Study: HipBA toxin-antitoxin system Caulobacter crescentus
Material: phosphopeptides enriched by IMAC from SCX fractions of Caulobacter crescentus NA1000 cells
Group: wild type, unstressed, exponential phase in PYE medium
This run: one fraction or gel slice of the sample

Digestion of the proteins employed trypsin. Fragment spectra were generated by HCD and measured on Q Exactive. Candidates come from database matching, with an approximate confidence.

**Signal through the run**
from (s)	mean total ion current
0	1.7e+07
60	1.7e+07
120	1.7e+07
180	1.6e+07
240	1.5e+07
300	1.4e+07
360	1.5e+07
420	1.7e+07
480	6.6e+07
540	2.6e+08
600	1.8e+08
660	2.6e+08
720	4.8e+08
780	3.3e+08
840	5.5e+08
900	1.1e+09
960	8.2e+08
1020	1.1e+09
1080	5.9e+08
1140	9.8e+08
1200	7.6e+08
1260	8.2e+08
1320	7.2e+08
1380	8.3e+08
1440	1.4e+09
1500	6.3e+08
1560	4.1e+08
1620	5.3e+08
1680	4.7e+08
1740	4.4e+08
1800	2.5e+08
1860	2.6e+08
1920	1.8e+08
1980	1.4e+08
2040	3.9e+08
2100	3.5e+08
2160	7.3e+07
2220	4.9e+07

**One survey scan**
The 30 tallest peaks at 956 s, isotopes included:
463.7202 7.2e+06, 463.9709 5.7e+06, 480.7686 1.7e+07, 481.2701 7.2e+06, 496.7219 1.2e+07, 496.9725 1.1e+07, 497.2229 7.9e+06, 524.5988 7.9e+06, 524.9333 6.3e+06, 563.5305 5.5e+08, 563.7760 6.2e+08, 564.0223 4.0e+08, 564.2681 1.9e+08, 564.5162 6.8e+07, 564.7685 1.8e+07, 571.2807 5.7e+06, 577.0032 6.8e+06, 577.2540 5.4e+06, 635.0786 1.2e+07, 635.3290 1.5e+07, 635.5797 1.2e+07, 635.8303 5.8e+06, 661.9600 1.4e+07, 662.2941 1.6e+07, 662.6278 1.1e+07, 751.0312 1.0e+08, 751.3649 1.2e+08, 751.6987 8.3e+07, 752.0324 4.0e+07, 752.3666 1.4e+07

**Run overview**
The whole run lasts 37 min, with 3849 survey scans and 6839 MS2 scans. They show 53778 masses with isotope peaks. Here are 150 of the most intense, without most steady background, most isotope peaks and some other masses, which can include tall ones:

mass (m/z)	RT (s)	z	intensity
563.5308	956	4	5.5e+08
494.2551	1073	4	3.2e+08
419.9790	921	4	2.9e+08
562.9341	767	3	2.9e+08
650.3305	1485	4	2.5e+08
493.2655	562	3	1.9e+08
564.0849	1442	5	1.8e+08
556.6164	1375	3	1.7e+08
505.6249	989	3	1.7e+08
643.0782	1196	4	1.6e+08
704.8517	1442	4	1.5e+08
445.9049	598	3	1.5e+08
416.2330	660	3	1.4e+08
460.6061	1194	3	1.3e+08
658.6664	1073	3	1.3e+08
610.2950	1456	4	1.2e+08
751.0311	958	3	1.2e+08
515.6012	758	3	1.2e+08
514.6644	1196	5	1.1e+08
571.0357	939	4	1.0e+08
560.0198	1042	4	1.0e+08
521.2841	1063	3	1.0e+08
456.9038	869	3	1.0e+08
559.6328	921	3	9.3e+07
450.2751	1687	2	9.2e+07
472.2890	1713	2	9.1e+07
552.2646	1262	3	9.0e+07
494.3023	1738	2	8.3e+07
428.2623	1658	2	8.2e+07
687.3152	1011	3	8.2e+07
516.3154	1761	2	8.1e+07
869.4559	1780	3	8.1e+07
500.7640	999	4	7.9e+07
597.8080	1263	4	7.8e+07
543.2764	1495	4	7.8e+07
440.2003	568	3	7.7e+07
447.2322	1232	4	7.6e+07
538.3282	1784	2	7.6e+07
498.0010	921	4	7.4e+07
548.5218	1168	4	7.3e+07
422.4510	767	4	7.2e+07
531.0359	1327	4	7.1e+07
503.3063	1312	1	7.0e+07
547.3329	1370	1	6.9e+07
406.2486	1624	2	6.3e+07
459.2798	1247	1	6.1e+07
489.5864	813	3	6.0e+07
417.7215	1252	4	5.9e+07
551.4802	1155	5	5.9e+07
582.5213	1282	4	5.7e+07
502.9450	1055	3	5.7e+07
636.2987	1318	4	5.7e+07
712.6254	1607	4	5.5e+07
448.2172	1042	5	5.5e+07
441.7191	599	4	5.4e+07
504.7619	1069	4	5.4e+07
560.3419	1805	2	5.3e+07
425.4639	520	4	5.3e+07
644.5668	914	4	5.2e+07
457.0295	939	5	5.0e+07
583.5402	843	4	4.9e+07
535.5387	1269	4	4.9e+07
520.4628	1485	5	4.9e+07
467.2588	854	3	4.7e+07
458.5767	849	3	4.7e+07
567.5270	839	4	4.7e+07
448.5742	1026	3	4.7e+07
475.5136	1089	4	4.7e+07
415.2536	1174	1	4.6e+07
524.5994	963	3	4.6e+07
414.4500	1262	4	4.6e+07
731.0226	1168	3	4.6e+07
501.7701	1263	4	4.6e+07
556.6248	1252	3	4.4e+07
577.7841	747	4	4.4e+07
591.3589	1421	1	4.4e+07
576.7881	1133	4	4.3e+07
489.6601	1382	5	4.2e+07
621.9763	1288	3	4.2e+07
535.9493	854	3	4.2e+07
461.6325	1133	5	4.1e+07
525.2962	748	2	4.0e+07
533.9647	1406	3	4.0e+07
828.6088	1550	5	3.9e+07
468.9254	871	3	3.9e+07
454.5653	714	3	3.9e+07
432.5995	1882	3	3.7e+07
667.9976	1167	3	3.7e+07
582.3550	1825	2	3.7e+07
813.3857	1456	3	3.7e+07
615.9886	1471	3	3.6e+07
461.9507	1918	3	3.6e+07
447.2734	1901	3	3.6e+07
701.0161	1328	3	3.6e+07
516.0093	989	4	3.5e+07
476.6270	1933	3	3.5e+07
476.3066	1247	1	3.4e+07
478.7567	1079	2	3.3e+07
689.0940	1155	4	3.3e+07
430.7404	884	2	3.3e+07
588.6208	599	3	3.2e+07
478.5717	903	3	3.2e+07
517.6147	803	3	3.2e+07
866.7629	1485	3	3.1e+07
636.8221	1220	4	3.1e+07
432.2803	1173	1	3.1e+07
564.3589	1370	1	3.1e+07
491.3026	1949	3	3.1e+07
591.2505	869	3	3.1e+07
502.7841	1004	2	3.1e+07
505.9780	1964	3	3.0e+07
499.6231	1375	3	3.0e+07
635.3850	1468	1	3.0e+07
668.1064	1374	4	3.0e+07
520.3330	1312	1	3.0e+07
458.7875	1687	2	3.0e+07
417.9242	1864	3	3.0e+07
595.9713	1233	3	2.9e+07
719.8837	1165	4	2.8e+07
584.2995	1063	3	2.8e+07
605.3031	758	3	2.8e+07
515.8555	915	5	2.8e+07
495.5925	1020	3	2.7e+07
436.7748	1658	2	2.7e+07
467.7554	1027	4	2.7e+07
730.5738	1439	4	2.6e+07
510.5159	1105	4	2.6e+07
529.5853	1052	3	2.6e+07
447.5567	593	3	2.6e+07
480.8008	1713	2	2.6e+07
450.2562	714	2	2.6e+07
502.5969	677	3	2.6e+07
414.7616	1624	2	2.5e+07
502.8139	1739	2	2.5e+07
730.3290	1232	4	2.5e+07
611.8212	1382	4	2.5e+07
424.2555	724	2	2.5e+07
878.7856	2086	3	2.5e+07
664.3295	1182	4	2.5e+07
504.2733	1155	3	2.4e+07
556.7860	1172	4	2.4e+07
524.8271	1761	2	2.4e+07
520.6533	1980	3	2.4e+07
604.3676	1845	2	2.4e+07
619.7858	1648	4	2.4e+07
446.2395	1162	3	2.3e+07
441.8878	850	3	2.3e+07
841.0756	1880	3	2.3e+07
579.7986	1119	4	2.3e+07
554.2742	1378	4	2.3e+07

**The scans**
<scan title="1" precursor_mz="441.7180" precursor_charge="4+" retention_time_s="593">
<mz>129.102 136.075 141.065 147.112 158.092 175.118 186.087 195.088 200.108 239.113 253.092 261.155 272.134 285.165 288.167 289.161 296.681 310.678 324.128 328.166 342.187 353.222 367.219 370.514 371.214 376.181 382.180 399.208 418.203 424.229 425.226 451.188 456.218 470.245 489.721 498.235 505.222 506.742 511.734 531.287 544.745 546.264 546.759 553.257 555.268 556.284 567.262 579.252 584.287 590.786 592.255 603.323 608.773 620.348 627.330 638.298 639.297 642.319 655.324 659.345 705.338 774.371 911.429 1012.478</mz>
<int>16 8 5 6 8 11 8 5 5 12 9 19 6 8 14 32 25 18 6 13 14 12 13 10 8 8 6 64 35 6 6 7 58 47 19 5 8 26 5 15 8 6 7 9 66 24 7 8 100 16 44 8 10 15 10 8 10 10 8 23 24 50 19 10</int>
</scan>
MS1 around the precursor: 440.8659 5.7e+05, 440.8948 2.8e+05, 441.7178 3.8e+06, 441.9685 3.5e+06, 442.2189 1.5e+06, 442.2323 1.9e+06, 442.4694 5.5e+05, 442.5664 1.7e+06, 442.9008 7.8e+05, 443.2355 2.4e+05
Sequence: RQGGANAPTHDQIENR (prob. 99%)
Peak labels: 584.287 [b6], 555.268 [y9++], 399.208 [b4], 456.218 [y7++], 774.371 [y6], 470.245 [b5], 418.203 [y3], 289.161 [y2], 506.742 [y8++], 659.345 [y5], 911.429 [y7], 590.786 [y10++], 531.287 [y4], 342.187 [b3], 328.166 [b7++], 239.113 [TH internal], 175.118 [y1], 642.319 [y5-NH3], 608.773 [b12-NH3++], 627.330 [a7], 370.514 [y9+++], 639.297 [y11-NH3++], 1012.478 [y8], 253.092 [HD internal], 553.257 [b11++], 158.092 [y1-NH3], 186.087 [QG internal], 285.165 [b2], 638.298 [b7-NH3], 544.745 [b11-NH3++], 655.324 [b7], 371.214 [a4], 579.252 [PTHDQ internal], 546.759 [y9-NH3++], 567.262 [b6-NH3], 382.180 [b4-NH3], 546.264 [y9-H2O++], 272.134 [y2-NH3], 200.108 [b4++]
Probably mixed in: KTHGPVLSEDNK (3+), giving 147.112 [y1], 261.155 [y2], 376.181 [y3], 424.229 [b4], 505.222 [y4], 592.255 [y5], 620.348 [b6], 705.338 [y6]

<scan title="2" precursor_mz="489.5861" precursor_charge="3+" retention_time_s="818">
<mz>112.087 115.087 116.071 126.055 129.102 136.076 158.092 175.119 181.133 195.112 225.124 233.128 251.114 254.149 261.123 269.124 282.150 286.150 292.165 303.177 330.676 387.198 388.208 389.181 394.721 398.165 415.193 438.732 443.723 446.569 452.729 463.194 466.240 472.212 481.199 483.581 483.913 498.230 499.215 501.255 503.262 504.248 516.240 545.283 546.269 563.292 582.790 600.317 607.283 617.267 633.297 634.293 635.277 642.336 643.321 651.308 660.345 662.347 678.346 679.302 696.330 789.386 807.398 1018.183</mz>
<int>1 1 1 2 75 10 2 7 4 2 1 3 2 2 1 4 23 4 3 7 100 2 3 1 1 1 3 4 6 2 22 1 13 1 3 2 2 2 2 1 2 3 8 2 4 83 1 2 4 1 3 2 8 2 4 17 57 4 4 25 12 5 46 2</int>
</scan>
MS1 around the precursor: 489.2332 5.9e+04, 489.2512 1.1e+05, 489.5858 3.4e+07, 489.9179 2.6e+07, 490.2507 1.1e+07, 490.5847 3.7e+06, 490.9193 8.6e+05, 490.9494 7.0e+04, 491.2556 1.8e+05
Sequence: ERETYKPPYGAR (prob. 99%)
Peak labels: 330.676 [y6++], 563.292 [y5], 660.345 [y6], 807.398 [b6], 679.302 [b5], 282.150 [y5++], 452.729 [b7++], 651.308 [a5], 466.240 [y4], 136.076 [immonium Y], 516.240 [b4], 175.119 [y1], 303.177 [y3], 443.723 [b7-H2O++], 789.386 [b6-H2O], 286.150 [b2], 643.321 [y6-NH3], 546.269 [y5-NH3], 269.124 [b2-NH3], 415.193 [b3], 292.165 [YK internal], 233.128 [PY-CO internal], 483.913 [p-H2O+++ iso1], 498.230 [b4-H2O], 483.581 [p-H2O+++], 499.215 [b4-NH3], 195.112 [PP internal], 446.569 [y11+++], 387.198 [a3], 158.092 [y1-NH3], 261.123 [PY internal], 501.255 [b8++], 398.165 [b3-NH3], 389.181 [PYGA internal], 582.790 [b9++], 394.721 [y7++], 112.087 [immonium R-NH3]

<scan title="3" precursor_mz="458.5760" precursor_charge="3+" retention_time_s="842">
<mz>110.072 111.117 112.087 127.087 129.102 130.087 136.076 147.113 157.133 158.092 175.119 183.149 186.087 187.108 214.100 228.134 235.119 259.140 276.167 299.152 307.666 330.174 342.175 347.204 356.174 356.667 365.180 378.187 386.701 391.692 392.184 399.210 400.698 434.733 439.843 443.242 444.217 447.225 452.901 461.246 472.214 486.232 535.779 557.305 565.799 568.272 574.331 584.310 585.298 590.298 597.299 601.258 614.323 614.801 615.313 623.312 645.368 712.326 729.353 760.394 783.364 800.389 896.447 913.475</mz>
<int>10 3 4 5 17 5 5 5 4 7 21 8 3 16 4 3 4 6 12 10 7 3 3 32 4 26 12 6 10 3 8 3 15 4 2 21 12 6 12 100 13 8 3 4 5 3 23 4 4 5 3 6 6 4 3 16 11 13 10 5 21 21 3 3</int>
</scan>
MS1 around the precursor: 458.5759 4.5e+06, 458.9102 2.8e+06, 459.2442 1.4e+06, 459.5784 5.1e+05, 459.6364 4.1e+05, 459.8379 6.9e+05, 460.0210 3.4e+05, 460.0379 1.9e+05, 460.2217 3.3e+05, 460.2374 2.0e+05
Sequence: KDRVDDALNATR (prob. 99%)
Peak labels: 461.246 [y4], 347.204 [y3], 356.667 [b6-NH3++], 574.331 [y5], 783.364 [b7-NH3], 800.389 [b7], 175.119 [y1], 623.312 [y11++], 400.698 [b7++], 712.326 [b6-NH3], 276.167 [y2], 452.901 [p-NH3+++], 444.217 [y4-NH3], 365.180 [b6++], 645.368 [y6], 729.353 [b6], 299.152 [b5-NH3++], 486.232 [DRVD internal], 392.184 [b7-NH3++], 307.666 [b5++], 158.092 [y1-NH3], 259.140 [y2-NH3], 614.323 [b5], 565.799 [y10++], 760.394 [y7], 356.174 [b6-H2O++], 112.087 [immonium R-NH3], 557.305 [y5-NH3], 614.801 [y11-NH3++], 330.174 [y3-NH3], 597.299 [b5-NH3], 896.447 [b8-NH3], 913.475 [b8], 391.692 [b7-H2O++], 186.087 [NA internal], 228.134 [LN internal]

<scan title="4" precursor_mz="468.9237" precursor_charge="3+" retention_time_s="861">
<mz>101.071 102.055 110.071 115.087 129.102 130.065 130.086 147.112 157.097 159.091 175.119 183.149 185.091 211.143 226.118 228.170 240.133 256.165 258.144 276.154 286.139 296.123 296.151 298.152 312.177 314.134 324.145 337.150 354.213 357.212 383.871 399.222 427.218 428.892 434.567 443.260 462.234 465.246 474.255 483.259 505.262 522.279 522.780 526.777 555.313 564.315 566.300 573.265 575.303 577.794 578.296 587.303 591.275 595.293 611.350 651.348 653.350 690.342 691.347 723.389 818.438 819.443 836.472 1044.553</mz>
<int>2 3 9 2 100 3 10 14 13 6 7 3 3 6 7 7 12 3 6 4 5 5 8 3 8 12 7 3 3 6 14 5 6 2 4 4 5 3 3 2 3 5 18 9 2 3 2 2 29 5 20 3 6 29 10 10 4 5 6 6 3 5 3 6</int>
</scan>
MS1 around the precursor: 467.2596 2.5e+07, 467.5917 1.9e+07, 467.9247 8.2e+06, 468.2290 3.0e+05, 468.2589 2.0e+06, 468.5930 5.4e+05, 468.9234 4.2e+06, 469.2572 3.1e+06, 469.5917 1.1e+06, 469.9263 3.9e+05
Sequence: VGVPSEIKPGEHR (prob. 99%)
Peak labels: 129.102 [a2], 575.303 [y10++], 595.293 [y5], 383.871 [y10+++], 157.097 [b2], 314.134 [PSE internal], 526.777 [y9++], 110.071 [immonium H], 312.177 [y2], 228.170 [a3], 175.119 [y1], 723.389 [y6], 427.218 [PSEI internal], 819.443 [y7-NH3], 296.123 [PSE-H2O internal], 653.350 [y12++], 256.165 [b3], 185.091 [PS internal], 836.472 [y7], 102.055 [immonium E], 298.152 [y5++], 566.300 [y10-H2O++], 555.313 [PSEIK internal], 483.259 [y8++]

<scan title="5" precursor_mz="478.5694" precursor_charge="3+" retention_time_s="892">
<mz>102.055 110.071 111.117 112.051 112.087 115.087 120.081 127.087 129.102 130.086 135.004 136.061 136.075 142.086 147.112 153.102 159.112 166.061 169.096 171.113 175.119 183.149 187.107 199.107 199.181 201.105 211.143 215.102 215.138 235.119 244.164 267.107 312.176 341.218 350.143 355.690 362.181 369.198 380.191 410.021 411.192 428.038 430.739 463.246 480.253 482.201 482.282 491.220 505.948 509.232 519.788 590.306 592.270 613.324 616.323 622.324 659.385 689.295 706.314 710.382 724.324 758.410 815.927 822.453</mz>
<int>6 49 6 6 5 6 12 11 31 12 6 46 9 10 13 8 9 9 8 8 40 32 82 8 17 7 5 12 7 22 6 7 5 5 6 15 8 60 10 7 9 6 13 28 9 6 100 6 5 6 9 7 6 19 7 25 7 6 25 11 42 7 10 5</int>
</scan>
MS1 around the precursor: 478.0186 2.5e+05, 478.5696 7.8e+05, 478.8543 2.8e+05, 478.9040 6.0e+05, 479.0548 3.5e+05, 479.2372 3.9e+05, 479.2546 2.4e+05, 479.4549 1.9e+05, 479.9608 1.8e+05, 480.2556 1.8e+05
Sequence: ELHETNPMLGHR (prob. 99%)
Peak labels: 482.282 [y4], 369.198 [y3], 110.071 [immonium H], 724.324 [b6], 175.119 [y1], 706.314 [b6-H2O], 613.324 [y5], 355.690 [y6++], 710.382 [y6], 380.191 [b3], 411.192 [b7++], 171.113 [LG internal], 362.181 [b3-H2O], 267.107 [HE internal], 215.138 [a2], 592.270 [b5-H2O], 102.055 [a1], 482.201 [HETN internal], 509.232 [b4], 491.220 [b4-H2O], 112.087 [immonium R-NH3], 312.176 [y2]

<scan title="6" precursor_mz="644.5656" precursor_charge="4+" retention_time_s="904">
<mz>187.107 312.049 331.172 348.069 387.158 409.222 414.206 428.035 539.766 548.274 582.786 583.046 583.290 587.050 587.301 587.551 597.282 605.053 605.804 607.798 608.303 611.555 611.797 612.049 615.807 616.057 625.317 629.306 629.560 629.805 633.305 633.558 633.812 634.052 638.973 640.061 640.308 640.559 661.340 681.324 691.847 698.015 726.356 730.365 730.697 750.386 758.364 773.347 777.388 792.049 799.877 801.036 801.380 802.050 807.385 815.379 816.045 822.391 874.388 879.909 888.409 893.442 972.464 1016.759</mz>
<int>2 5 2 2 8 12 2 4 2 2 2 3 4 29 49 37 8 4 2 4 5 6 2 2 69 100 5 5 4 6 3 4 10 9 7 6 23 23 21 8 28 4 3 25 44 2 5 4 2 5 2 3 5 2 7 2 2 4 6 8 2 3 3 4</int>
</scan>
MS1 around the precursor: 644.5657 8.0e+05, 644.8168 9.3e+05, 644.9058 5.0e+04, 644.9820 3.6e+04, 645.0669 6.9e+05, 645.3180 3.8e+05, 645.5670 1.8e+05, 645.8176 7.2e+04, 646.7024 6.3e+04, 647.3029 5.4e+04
Sequence: DDRPSTTTYRPAPQGDRPFNQR (prob. 99%)
Peak labels: 616.057 [y21++++ iso1], 615.807 [y21++++], 587.301 [y20++++ iso1], 730.697 [y19+++ iso1], 587.551 [y20++++ iso2], 587.050 [y20++++], 691.847 [y12++], 730.365 [y19+++], 640.308 [p-NH3++++], 640.559 [p-NH3++++ iso1], 661.340 [y5], 409.222 [y6++], 879.909 [b16++], 597.282 [b10++], 681.324 [b12++], 387.158 [b3], 638.973 [b17+++], 874.388 [b8], 640.061 [p-H2O++++], 608.303 [y10++ iso1], 758.364 [b20+++], 773.347 [b7], 822.391 [b15++], 607.798 [y10++], 698.015 [y18+++], 801.036 [b21+++], 972.464 [y8-NH3], 893.442 [y15-NH3++], 331.172 [y5++]

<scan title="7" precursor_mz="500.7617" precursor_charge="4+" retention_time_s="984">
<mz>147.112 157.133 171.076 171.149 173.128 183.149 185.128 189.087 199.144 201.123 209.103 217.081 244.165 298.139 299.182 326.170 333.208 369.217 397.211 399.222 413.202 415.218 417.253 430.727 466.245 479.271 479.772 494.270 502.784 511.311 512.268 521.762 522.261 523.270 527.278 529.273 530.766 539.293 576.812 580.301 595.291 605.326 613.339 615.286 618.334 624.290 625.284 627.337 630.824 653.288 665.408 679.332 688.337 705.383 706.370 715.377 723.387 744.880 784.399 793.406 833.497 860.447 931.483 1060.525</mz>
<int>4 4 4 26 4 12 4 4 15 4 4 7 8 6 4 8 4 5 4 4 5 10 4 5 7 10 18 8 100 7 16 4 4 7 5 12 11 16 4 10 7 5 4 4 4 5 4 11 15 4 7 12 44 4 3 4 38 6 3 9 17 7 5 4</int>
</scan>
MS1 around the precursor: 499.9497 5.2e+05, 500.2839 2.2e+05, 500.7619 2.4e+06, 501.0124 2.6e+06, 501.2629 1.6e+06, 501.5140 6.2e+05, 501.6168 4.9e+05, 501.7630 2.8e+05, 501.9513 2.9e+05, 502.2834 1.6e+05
Sequence: VVTDPIDTVEAHPDRHAK (prob. 99%)
Peak labels: 688.337 [y12++], 723.387 [y6], 171.149 [a2], 512.268 [b5], 199.144 [b2], 630.824 [y11++], 679.332 [y12-H2O++], 529.273 [y14+++], 530.766 [y9++], 415.218 [b4], 580.301 [y10++], 793.406 [y14++], 326.170 [DPI internal], 466.245 [y8++], 511.311 [y4], 860.447 [y7], 217.081 [TD internal], 744.880 [y13++], 413.202 [VTDP internal], 430.727 [y7++], 931.483 [y8], 522.261 [y9-H2O++ iso1], 147.112 [y1], 189.087 [TD-CO internal], 1060.525 [y9], 397.211 [b4-H2O], 521.762 [y9-H2O++], 209.103 [AH internal], 201.123 [y2-NH3], 705.383 [y6-H2O], 784.399 [y14-H2O++]

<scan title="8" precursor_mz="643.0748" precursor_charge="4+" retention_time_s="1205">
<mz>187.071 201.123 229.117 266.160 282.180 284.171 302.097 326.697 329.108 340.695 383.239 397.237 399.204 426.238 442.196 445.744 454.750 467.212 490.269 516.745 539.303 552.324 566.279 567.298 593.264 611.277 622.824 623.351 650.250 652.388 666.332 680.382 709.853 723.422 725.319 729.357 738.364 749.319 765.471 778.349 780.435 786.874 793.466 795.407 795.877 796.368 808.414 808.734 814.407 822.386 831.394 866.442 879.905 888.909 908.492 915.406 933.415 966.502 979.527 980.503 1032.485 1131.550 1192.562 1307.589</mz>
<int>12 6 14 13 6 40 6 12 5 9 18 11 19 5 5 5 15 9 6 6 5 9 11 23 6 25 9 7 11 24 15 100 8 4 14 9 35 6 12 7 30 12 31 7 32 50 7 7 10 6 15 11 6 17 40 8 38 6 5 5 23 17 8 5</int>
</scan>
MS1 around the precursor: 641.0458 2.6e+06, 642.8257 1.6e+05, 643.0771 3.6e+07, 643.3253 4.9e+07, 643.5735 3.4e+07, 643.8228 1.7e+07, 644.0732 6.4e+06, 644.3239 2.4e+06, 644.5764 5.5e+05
Sequence: GAGGRPALLDADGSSIVVHANPDDHK (prob. 99%)
Peak labels: 680.382 [b8], 908.492 [b10], 284.171 [y2], 933.415 [y8], 738.364 [y14++], 795.877 [y15++], 793.466 [b9], 611.277 [y5], 652.388 [a8], 1032.485 [y9], 567.298 [b7], 1131.550 [y10], 888.909 [y17++], 831.394 [y16++], 666.332 [y12++], 454.750 [b10++], 725.319 [y6], 229.117 [LD internal], 266.160 [y2-H2O], 765.471 [a9], 187.071 [DA internal], 786.874 [y15-H2O++], 397.237 [b9++], 566.279 [y10++], 814.407 [y24+++], 729.357 [y14-H2O++], 340.695 [b8++], 467.212 [y8++], 622.824 [y11++], 709.853 [y13++], 915.406 [y8-H2O], 778.349 [y7-H2O], 795.407 [y23+++], 516.745 [y9++], 201.123 [SI internal], 593.264 [y5-H2O], 302.097 [DAD internal], 879.905 [y17-H2O++], 490.269 [b11++], 822.386 [y16-H2O++], 282.180 [PAL internal], 979.527 [b11], 539.303 [a7], 445.744 [b10-H2O++]

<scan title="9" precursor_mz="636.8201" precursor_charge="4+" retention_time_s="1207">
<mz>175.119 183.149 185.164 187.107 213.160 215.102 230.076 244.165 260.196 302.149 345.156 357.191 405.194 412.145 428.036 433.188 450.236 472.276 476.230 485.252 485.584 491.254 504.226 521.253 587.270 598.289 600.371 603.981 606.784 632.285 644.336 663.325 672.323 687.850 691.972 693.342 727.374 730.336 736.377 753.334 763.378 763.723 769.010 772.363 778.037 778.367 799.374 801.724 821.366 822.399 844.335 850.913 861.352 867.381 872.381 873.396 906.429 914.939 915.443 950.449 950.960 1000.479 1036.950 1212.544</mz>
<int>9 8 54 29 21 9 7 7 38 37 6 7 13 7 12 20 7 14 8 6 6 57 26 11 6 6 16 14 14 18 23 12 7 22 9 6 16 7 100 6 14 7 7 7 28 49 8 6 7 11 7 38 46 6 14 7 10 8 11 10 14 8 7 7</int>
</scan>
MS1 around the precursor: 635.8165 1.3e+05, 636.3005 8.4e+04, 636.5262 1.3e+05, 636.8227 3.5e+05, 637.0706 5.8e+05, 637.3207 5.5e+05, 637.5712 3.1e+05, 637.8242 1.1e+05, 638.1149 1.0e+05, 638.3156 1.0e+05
Sequence: VIPGFMAQGGDPSGTGRGGSDKPDLK (prob. 90%)
Peak labels: 736.377 [y15++], 491.254 [y15+++], 185.164 [a2], 778.367 [y24+++ iso1], 850.913 [y18++], 260.196 [y2], 302.149 [PGF internal], 778.037 [y24+++], 504.226 [PGFMA internal], 644.336 [y13++], 687.850 [y14++], 213.160 [b2], 433.188 [PGFM internal], 632.285 [PGFMAQ internal], 727.374 [y15-H2O++], 600.371 [y5], 472.276 [y4], 915.443 [y19++ iso1], 822.399 [y17++], 906.429 [b20-H2O++], 914.939 [y19++], 230.076 [GGD internal]

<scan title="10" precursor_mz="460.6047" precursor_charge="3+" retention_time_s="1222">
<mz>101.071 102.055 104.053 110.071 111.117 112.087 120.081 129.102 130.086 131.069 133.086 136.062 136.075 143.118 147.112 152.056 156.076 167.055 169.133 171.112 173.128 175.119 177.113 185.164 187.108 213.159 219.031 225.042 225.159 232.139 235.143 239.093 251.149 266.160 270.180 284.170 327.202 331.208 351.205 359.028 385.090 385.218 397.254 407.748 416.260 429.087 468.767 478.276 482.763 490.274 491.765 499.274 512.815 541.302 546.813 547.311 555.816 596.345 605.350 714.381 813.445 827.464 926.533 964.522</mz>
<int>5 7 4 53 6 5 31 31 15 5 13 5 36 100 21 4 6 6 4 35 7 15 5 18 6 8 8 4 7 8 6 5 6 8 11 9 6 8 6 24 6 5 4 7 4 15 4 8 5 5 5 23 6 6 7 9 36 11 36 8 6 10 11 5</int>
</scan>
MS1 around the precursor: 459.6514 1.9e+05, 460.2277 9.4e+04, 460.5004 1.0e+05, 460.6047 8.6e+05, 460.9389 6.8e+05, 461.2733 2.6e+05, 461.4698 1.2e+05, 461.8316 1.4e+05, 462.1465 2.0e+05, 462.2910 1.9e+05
Sequence: GLVLIDRSELHK (prob. 99%)
Peak labels: 143.118 [a2], 110.071 [immonium H], 555.816 [y9++], 605.350 [y10++], 171.112 [b2], 129.102 [y1-H2O], 499.274 [y8++], 147.112 [y1], 185.164 [LV-CO internal], 130.086 [y1-NH3], 596.345 [y10-H2O++], 270.180 [b3], 547.311 [y9-H2O++ iso1], 284.170 [y2], 213.159 [LV internal], 266.160 [y2-H2O], 546.813 [y9-H2O++], 102.055 [immonium E], 251.149 [LH internal], 112.087 [immonium R-NH3], 385.218 [y6++], 397.254 [y3]

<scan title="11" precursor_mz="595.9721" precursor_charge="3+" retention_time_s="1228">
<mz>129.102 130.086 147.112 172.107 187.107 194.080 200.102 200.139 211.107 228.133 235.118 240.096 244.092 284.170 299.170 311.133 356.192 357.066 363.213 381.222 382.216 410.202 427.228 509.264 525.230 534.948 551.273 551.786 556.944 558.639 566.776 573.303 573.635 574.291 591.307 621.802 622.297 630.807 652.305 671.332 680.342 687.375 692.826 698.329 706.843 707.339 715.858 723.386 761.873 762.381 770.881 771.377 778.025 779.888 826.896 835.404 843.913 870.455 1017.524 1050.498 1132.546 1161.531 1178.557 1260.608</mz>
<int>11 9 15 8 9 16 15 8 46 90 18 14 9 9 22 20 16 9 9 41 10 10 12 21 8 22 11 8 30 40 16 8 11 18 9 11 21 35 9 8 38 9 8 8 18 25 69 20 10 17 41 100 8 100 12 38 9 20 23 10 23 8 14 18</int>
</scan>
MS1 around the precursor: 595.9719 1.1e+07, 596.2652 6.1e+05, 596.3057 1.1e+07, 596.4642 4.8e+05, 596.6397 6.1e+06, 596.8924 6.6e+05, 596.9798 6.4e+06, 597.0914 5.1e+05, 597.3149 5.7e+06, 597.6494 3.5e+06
Sequence: VQQAVQDFFGREPHK (prob. 99%)
Peak labels: 771.377 [y13-NH3++], 779.888 [y13++], 228.133 [b2], 715.858 [y12++], 211.107 [b2-NH3], 770.881 [y13-H2O++], 381.222 [y3], 835.404 [y14-NH3++], 680.342 [y11++], 630.807 [y10++], 707.339 [y12-NH3++], 1132.546 [y9], 1017.524 [y8], 299.170 [QAV internal], 509.264 [y8++], 622.297 [y10-NH3++], 723.386 [y6], 870.455 [y7], 1260.608 [y10], 235.118 [PH internal], 566.776 [y9++], 356.192 [b3], 200.102 [QA internal], 147.112 [y1], 427.228 [b4], 621.802 [y10-H2O++], 129.102 [y1-H2O], 410.202 [b4-NH3], 843.913 [y14++], 363.213 [y3-H2O], 130.086 [y1-NH3], 284.170 [y2], 244.092 [QD internal], 172.107 [QA-CO internal], 671.332 [y11-H2O++], 200.139 [a2]

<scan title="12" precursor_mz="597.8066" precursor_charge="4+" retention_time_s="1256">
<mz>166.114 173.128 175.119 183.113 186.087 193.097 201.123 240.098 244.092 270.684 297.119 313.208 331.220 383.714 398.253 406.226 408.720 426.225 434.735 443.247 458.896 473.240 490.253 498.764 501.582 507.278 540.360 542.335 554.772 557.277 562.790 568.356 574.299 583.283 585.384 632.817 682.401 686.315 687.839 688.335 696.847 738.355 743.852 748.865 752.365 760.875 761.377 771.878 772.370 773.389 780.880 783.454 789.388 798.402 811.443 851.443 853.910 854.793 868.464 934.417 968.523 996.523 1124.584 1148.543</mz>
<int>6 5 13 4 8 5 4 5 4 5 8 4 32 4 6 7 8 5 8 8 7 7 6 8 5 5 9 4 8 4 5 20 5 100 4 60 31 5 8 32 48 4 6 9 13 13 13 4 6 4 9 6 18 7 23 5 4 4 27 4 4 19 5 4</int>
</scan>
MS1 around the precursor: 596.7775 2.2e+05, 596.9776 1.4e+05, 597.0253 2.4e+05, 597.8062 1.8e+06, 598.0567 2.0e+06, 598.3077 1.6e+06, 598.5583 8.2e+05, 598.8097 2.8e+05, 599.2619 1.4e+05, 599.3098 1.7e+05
Sequence: AGLRGLNEGQQVGYELEQDRR (prob. 99%)
Peak labels: 583.283 [y9++], 632.817 [y10++], 696.847 [y11++], 331.220 [y2], 688.335 [y11-NH3++], 682.401 [b7], 868.464 [b9], 811.443 [b8], 568.356 [b6], 996.523 [b10], 789.388 [y13++], 175.119 [y1], 752.365 [y12-NH3++], 761.377 [y12++ iso1], 760.875 [y12++], 540.360 [a6], 780.880 [y13-NH3++], 408.720 [y6++], 434.735 [b9++], 554.772 [y8++], 498.764 [b10++], 687.839 [y11-H2O++], 186.087 [GQ internal], 473.240 [y7++], 406.226 [b8++], 490.253 [b10-NH3++], 398.253 [b4], 166.114 [y2++], 426.225 [b9-NH3++], 562.790 [b11++], 851.443 [b9-NH3], 686.315 [y5-NH3], 1124.584 [b11], 853.910 [y14++], 244.092 [NE internal], 557.277 [y4-NH3], 1148.543 [y9-NH3], 313.208 [y2-H2O], 968.523 [a10]

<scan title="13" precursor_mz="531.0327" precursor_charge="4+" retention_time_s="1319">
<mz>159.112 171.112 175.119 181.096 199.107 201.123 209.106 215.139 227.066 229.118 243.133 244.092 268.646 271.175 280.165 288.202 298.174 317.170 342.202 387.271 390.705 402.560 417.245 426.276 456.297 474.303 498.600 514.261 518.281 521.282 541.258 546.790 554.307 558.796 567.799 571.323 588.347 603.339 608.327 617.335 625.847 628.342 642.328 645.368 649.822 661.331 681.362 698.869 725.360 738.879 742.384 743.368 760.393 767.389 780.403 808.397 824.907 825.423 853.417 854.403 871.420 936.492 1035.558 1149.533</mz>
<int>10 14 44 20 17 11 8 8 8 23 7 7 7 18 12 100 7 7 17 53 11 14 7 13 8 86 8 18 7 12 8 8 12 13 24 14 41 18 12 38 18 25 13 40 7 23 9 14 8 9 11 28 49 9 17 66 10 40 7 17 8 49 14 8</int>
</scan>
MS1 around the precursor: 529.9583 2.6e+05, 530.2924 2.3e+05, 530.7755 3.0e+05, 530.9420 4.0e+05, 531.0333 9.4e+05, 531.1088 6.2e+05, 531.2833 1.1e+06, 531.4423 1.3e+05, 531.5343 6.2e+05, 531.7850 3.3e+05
Sequence: LERDFFKPTVQDGNSVLR (prob. 99%)
Peak labels: 288.202 [y2], 474.303 [y4], 808.397 [b6], 387.271 [y3], 760.393 [y7], 936.492 [b7], 175.119 [y1], 588.347 [y5], 645.368 [y6], 617.335 [b10++], 743.368 [y7-NH3], 628.342 [y6-NH3], 567.799 [b9++], 661.331 [b5], 181.096 [PT-H2O internal], 514.261 [b4], 271.175 [y2-NH3], 780.403 [a6], 199.107 [PT internal], 171.112 [PT-CO internal], 571.323 [y5-NH3], 558.796 [b9-H2O++], 280.165 [PTV-H2O internal], 608.327 [b10-H2O++], 201.123 [TV internal], 742.384 [y7-H2O], 738.879 [b12++], 681.362 [b11++], 767.389 [b13++], 871.420 [y8-NH3], 541.258 [PTVQD internal], 215.139 [a2], 456.297 [y4-H2O], 243.133 [b2], 298.174 [PTV internal], 244.092 [QD internal]

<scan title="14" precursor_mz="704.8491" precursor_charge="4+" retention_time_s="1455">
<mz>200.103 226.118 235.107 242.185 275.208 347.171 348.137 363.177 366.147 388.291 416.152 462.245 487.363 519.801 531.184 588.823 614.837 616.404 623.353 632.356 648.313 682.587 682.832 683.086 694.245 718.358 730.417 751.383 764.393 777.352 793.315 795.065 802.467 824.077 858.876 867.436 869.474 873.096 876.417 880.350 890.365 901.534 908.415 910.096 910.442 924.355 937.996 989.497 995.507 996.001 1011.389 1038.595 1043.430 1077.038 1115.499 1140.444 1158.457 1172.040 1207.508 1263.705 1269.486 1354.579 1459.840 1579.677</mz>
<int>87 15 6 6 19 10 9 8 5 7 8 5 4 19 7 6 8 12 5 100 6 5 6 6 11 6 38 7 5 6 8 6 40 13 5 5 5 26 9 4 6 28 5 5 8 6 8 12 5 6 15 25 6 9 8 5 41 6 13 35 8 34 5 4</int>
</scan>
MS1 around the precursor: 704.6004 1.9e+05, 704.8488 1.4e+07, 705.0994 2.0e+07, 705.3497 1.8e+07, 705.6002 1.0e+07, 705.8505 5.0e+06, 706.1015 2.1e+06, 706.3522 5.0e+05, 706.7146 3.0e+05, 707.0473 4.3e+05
Sequence: AQFSMVYDHYDPVPQHVADEVIKK (prob. 99%)
Peak labels: 632.356 [y11++], 200.103 [b2], 802.467 [y7], 730.417 [y13++], 1263.705 [y11], 901.534 [y8], 873.096 [y22+++], 1038.595 [y9], 519.801 [y9++], 275.208 [y2], 226.118 [PQ internal], 824.077 [y21+++], 616.404 [y5], 347.171 [b3], 348.137 [FSM-H2O internal], 1077.038 [y18++], 363.177 [PQH internal], 937.996 [y16++], 531.184 [DHYD internal], 751.383 [y19+++], 388.291 [y3], 718.358 [y18+++], 996.001 [y17++ iso1], 795.065 [y20+++], 235.107 [FS internal], 648.313 [PQHVAD internal], 242.185 [IK internal], 623.353 [y11-H2O++], 462.245 [VPQH internal], 1459.840 [y13], 366.147 [FSM internal], 995.507 [y17++], 487.363 [y4]

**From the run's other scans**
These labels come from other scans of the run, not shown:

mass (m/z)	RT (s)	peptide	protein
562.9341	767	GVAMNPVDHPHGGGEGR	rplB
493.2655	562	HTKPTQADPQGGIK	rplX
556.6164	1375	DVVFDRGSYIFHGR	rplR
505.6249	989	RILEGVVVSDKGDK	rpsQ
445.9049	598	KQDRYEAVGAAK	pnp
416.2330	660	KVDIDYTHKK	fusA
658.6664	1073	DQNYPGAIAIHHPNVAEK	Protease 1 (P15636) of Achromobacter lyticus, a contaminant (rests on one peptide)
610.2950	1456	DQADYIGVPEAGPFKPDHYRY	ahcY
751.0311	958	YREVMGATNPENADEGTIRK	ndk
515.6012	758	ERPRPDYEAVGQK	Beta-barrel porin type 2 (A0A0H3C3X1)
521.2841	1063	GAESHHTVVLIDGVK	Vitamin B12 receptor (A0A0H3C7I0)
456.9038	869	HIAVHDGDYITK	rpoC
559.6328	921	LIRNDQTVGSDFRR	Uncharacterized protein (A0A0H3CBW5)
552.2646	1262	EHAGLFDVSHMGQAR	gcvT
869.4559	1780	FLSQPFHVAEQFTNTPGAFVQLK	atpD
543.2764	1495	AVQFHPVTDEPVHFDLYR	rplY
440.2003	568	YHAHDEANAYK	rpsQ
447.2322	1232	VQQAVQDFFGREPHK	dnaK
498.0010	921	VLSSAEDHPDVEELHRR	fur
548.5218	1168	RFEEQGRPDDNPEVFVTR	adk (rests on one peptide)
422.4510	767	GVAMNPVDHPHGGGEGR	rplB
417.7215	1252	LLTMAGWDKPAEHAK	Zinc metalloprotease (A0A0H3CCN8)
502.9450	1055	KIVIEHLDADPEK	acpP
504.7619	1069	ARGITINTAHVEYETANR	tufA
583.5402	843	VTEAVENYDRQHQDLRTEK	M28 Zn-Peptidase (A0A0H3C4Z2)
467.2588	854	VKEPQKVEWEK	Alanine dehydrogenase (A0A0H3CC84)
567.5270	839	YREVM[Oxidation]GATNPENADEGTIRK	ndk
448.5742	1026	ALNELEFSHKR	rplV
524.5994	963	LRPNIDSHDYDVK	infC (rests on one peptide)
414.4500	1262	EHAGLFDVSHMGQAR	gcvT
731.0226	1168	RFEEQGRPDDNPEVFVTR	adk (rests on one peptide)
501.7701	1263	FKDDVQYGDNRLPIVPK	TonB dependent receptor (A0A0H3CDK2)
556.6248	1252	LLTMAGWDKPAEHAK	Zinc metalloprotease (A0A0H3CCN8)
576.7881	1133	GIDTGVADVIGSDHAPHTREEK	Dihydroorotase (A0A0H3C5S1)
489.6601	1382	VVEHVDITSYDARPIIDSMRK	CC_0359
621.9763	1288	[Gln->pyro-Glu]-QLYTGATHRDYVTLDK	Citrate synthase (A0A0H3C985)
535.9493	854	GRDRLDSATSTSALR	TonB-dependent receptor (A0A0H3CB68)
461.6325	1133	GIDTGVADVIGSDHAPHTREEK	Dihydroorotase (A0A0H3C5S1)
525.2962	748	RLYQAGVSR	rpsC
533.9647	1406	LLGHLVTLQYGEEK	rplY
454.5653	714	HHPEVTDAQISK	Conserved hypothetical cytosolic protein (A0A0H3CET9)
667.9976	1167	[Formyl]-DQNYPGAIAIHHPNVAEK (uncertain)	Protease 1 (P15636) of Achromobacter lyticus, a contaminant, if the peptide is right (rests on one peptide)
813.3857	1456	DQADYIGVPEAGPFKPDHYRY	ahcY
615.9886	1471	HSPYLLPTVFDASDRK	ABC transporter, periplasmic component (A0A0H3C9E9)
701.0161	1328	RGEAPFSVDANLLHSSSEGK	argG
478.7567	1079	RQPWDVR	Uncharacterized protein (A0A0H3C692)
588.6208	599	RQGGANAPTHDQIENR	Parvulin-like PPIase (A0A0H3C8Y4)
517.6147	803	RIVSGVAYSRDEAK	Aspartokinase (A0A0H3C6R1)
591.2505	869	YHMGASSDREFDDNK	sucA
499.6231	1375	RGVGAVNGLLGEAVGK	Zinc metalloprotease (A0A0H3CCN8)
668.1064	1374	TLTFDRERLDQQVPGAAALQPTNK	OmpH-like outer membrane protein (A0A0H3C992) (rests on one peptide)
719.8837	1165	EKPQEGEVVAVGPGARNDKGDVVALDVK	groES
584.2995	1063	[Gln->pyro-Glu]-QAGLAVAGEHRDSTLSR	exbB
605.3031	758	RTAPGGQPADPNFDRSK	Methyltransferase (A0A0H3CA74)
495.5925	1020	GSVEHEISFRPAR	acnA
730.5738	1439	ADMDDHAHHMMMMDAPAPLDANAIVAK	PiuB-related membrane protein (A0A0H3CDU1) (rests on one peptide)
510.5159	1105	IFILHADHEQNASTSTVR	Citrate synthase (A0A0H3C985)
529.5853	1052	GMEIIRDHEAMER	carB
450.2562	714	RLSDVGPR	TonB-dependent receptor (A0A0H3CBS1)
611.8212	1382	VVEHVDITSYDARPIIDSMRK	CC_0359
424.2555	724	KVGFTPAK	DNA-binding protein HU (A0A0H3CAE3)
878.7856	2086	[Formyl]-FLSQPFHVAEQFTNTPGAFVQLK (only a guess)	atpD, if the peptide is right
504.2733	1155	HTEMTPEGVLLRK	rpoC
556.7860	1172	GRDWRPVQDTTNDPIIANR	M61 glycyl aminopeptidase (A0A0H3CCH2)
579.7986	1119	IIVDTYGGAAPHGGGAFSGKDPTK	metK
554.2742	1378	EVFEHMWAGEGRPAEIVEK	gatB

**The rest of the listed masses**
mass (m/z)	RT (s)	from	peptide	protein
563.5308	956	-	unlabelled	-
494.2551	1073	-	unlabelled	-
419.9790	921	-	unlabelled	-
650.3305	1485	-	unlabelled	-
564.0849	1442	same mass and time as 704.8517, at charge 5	AQFSMVYDHYDPVPQHVADEVIKK	fusA
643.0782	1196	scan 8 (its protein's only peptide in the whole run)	GAGGRPALLDADGSSIVVHANPDDHK	sodC (rests on one peptide)
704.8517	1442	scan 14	AQFSMVYDHYDPVPQHVADEVIKK	fusA
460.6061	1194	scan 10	GLVLIDRSELHK	rplB
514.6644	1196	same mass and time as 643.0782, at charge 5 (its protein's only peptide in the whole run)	GAGGRPALLDADGSSIVVHANPDDHK	sodC (rests on one peptide)
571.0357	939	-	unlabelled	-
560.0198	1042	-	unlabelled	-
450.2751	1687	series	likely a PEG-type polymer or detergent, in a series 44.026 Da apart in neutral mass	-
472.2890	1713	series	likely a PEG-type polymer or detergent, in a series 44.026 Da apart in neutral mass	-
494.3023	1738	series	likely a PEG-type polymer or detergent, in a series 44.026 Da apart in neutral mass	-
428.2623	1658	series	likely a PEG-type polymer or detergent, in a series 44.026 Da apart in neutral mass	-
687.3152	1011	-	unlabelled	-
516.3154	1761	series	likely a PEG-type polymer or detergent, in a series 44.026 Da apart in neutral mass	-
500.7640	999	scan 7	VVTDPIDTVEAHPDRHAK	putA
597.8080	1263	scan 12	AGLRGLNEGQQVGYELEQDRR	cspC
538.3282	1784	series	likely a PEG-type polymer or detergent, in a series 44.026 Da apart in neutral mass	-
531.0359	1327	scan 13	LERDFFKPTVQDGNSVLR	2-oxoglutarate-dependent ethylene/succinate-forming enzyme (A0A0H3C4P2)
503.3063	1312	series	likely a PEG-type polymer or detergent, in a series 44.026 Da apart in neutral mass	-
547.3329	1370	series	likely a PEG-type polymer or detergent, in a series 44.026 Da apart in neutral mass	-
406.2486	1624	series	likely a PEG-type polymer or detergent, in a series 44.026 Da apart in neutral mass	-
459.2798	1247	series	likely a PEG-type polymer or detergent, in a series 44.026 Da apart in neutral mass	-
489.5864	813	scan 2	ERETYKPPYGAR	rpoC
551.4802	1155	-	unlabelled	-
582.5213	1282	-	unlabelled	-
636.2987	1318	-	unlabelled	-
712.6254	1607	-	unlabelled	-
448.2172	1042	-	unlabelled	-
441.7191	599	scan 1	RQGGANAPTHDQIENR	Parvulin-like PPIase (A0A0H3C8Y4)
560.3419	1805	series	likely a PEG-type polymer or detergent, in a series 44.026 Da apart in neutral mass	-
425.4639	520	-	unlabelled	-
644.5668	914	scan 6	DDRPSTTTYRPAPQGDRPFNQR	infB
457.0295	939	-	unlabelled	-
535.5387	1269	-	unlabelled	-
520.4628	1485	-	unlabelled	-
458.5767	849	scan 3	KDRVDDALNATR	groEL
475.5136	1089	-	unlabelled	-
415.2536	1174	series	likely a PEG-type polymer or detergent, in a series 44.026 Da apart in neutral mass	-
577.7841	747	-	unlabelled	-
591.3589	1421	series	likely a PEG-type polymer or detergent, in a series 44.026 Da apart in neutral mass	-
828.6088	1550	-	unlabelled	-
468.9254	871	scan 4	VGVPSEIKPGEHR	Alanine dehydrogenase (A0A0H3CC84)
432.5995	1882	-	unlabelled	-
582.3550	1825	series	likely a PEG-type polymer or detergent, in a series 44.026 Da apart in neutral mass	-
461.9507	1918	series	likely a PEG-type polymer or detergent, in a series 44.026 Da apart in neutral mass	-
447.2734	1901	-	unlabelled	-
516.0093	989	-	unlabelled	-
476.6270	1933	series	likely a PEG-type polymer or detergent, in a series 44.026 Da apart in neutral mass	-
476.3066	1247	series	likely a PEG-type polymer or detergent, in a series 44.026 Da apart in neutral mass	-
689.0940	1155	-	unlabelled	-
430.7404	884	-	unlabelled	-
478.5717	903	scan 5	ELHETNPMLGHR	Pyruvate, phosphate dikinase (A0A0H3C7L8)
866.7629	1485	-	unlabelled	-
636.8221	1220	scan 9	VIPGFMAQGGDPSGTGRGGSDKPDLK	Peptidyl-prolyl cis-trans isomerase (A0A0H3C7Y1)
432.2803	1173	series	likely a PEG-type polymer or detergent, in a series 44.026 Da apart in neutral mass	-
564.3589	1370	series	likely a PEG-type polymer or detergent, in a series 44.026 Da apart in neutral mass	-
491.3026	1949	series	likely a PEG-type polymer or detergent, in a series 44.026 Da apart in neutral mass	-
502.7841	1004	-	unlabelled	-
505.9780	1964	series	likely a PEG-type polymer or detergent, in a series 44.026 Da apart in neutral mass	-
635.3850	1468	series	likely a PEG-type polymer or detergent, in a series 44.026 Da apart in neutral mass	-
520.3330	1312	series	likely a PEG-type polymer or detergent, in a series 44.026 Da apart in neutral mass	-
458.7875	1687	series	likely a PEG-type polymer or detergent, in a series 44.026 Da apart in neutral mass	-
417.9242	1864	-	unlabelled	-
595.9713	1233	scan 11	VQQAVQDFFGREPHK	dnaK
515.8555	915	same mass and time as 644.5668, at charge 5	DDRPSTTTYRPAPQGDRPFNQR	infB
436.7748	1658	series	likely a PEG-type polymer or detergent, in a series 44.026 Da apart in neutral mass	-
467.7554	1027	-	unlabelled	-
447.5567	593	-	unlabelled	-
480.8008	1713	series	likely a PEG-type polymer or detergent, in a series 44.026 Da apart in neutral mass	-
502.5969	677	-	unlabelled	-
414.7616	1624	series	likely a PEG-type polymer or detergent, in a series 44.026 Da apart in neutral mass	-
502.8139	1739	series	likely a PEG-type polymer or detergent, in a series 44.026 Da apart in neutral mass	-
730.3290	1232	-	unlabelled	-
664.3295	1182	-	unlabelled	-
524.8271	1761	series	likely a PEG-type polymer or detergent, in a series 44.026 Da apart in neutral mass	-
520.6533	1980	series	likely a PEG-type polymer or detergent, in a series 44.026 Da apart in neutral mass	-
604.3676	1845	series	likely a PEG-type polymer or detergent, in a series 44.026 Da apart in neutral mass	-
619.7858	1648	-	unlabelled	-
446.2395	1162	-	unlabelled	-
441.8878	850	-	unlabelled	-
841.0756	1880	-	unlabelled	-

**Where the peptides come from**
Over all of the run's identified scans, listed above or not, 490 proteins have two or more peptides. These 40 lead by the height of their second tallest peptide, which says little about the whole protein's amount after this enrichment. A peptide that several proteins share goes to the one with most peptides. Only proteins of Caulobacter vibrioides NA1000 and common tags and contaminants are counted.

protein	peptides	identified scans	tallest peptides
Elongation factor G (fusA, B8H414)	17	36	1.5e+08 1.4e+08 1.3e+07
Small ribosomal subunit protein uS17 (rpsQ, B8H4E3)	3	11	1.7e+08 7.7e+07 6.0e+06
Large ribosomal subunit protein uL2 (rplB, B8H4D7)	3	21	1.3e+08 7.2e+07 3.0e+06
DNA-directed RNA polymerase subunit beta' (rpoC, Q9AAU1)	16	34	1.0e+08 6.0e+07 2.4e+07
Zinc metalloprotease (CCNA_03619, A0A0H3CCN8)	12	31	4.4e+07 4.1e+07 3.0e+07
Large ribosomal subunit protein bL25 (rplY, B8GZU9)	5	11	7.8e+07 4.0e+07 5.5e+06
Alanine dehydrogenase (CCNA_03689, A0A0H3CC84)	7	12	4.7e+07 3.9e+07 1.2e+06
Citrate synthase (CCNA_01983, A0A0H3C985)	7	12	4.2e+07 2.6e+07 2.0e+06
Cold shock protein (cspC, D9HP82)	3	8	7.8e+07 2.3e+07 4.9e+05
2-oxoglutarate dehydrogenase E1 component (sucA, A0A0H3C4B5)	13	27	3.1e+07 2.2e+07 1.7e+07
Elongation factor Tu (tufA, Q99QM0)	10	14	5.4e+07 2.2e+07 2.5e+06
TonB-dependent receptor (CCNA_02910, A0A0H3CBS1)	6	9	2.6e+07 2.1e+07 2.1e+06
Vitamin B12 receptor (CCNA_01826, A0A0H3C7I0)	7	14	1.0e+08 2.0e+07 1.7e+07
Uncharacterized protein (CCNA_00636, A0A0H3C692)	3	10	3.3e+07 1.9e+07 2.8e+06
Methionine adenosyltransferase (metK, A0A0H3C5U2)	8	22	2.3e+07 1.8e+07 1.8e+07
Small ribosomal subunit protein uS3 (rpsC, B8H4E0)	9	12	4.0e+07 1.8e+07 1.1e+07
M61 glycyl aminopeptidase (CCNA_03146, A0A0H3CCH2)	7	13	2.4e+07 1.7e+07 4.9e+06
Polyribonucleotide nucleotidyltransferase (pnp, B8GWZ0)	6	10	1.5e+08 1.7e+07 4.2e+06
Co-chaperonin GroES (groES, B8H164)	3	7	2.8e+07 1.7e+07 1.0e+07
Serine hydroxymethyltransferase (glyA, Q9A8J6)	4	12	2.1e+07 1.6e+07 1.4e+07
TonB dependent receptor (CCNA_03615, A0A0H3CDK2)	9	18	4.6e+07 1.5e+07 1.1e+07
Acetylornithine aminotransferase 2 (argD2, Q9A652)	3	12	1.9e+07 1.5e+07 2.4e+06
aminomethyltransferase (gcvT, A0A0H3CD57)	3	12	9.0e+07 1.5e+07 2.2e+05
DNA-directed RNA polymerase subunit beta (rpoB, B8GZW7)	15	32	1.5e+07 1.4e+07 1.2e+07
Dihydroorotase (CCNA_00392, A0A0H3C5S1)	4	9	4.3e+07 1.4e+07 1.7e+06
Pyruvate, phosphate dikinase (CCNA_01538, A0A0H3C7L8)	7	16	3.2e+07 1.3e+07 3.9e+06
Aspartokinase (CCNA_00886, A0A0H3C6R1)	3	7	3.2e+07 1.3e+07 3.9e+06
Ferric uptake regulation protein (fur, A0A0H3C2M1)	4	6	7.4e+07 1.3e+07 2.8e+06
Argininosuccinate synthase (argG, B8GXL9)	10	15	3.6e+07 1.2e+07 1.0e+07
Bifunctional protein PutA (putA, A0A0H3C5Q1)	7	15	7.9e+07 1.2e+07 2.6e+06
Methyltransferase (CCNA_02340, A0A0H3CA74)	6	15	2.8e+07 1.2e+07 2.7e+06
Ketol-acid reductoisomerase (NADP(+)) (ilvC, B8GXW2)	3	12	1.8e+07 1.1e+07 5.4e+06
TonB-dependent receptor (CCNA_03248, A0A0H3CB68)	8	17	4.2e+07 1.0e+07 2.1e+06
Chaperone protein DnaK (dnaK, P20442)	4	11	7.6e+07 1.0e+07 6.9e+05
Probable glycine dehydrogenase (decarboxylating) subunit 1 (gcvPA, B8H4V4)	3	11	1.9e+07 1.0e+07 1.0e+06
Small ribosomal subunit protein bS6 (rpsF, B8GVN6)	4	8	1.6e+07 1.0e+07 7.9e+06
Urocanate hydratase (hutU, B8H2R9)	7	11	1.2e+07 9.9e+06 8.9e+05
M28-family zinc peptidase (CCNA_03205, A0A0H3CE84)	5	10	1.0e+07 9.9e+06 7.4e+06
Small ribosomal subunit protein uS4 (rpsD, B8H053)	4	8	1.7e+07 9.8e+06 2.7e+06
Trigger factor (tig, B8GX17)	8	16	1.3e+07 9.2e+06 4.4e+06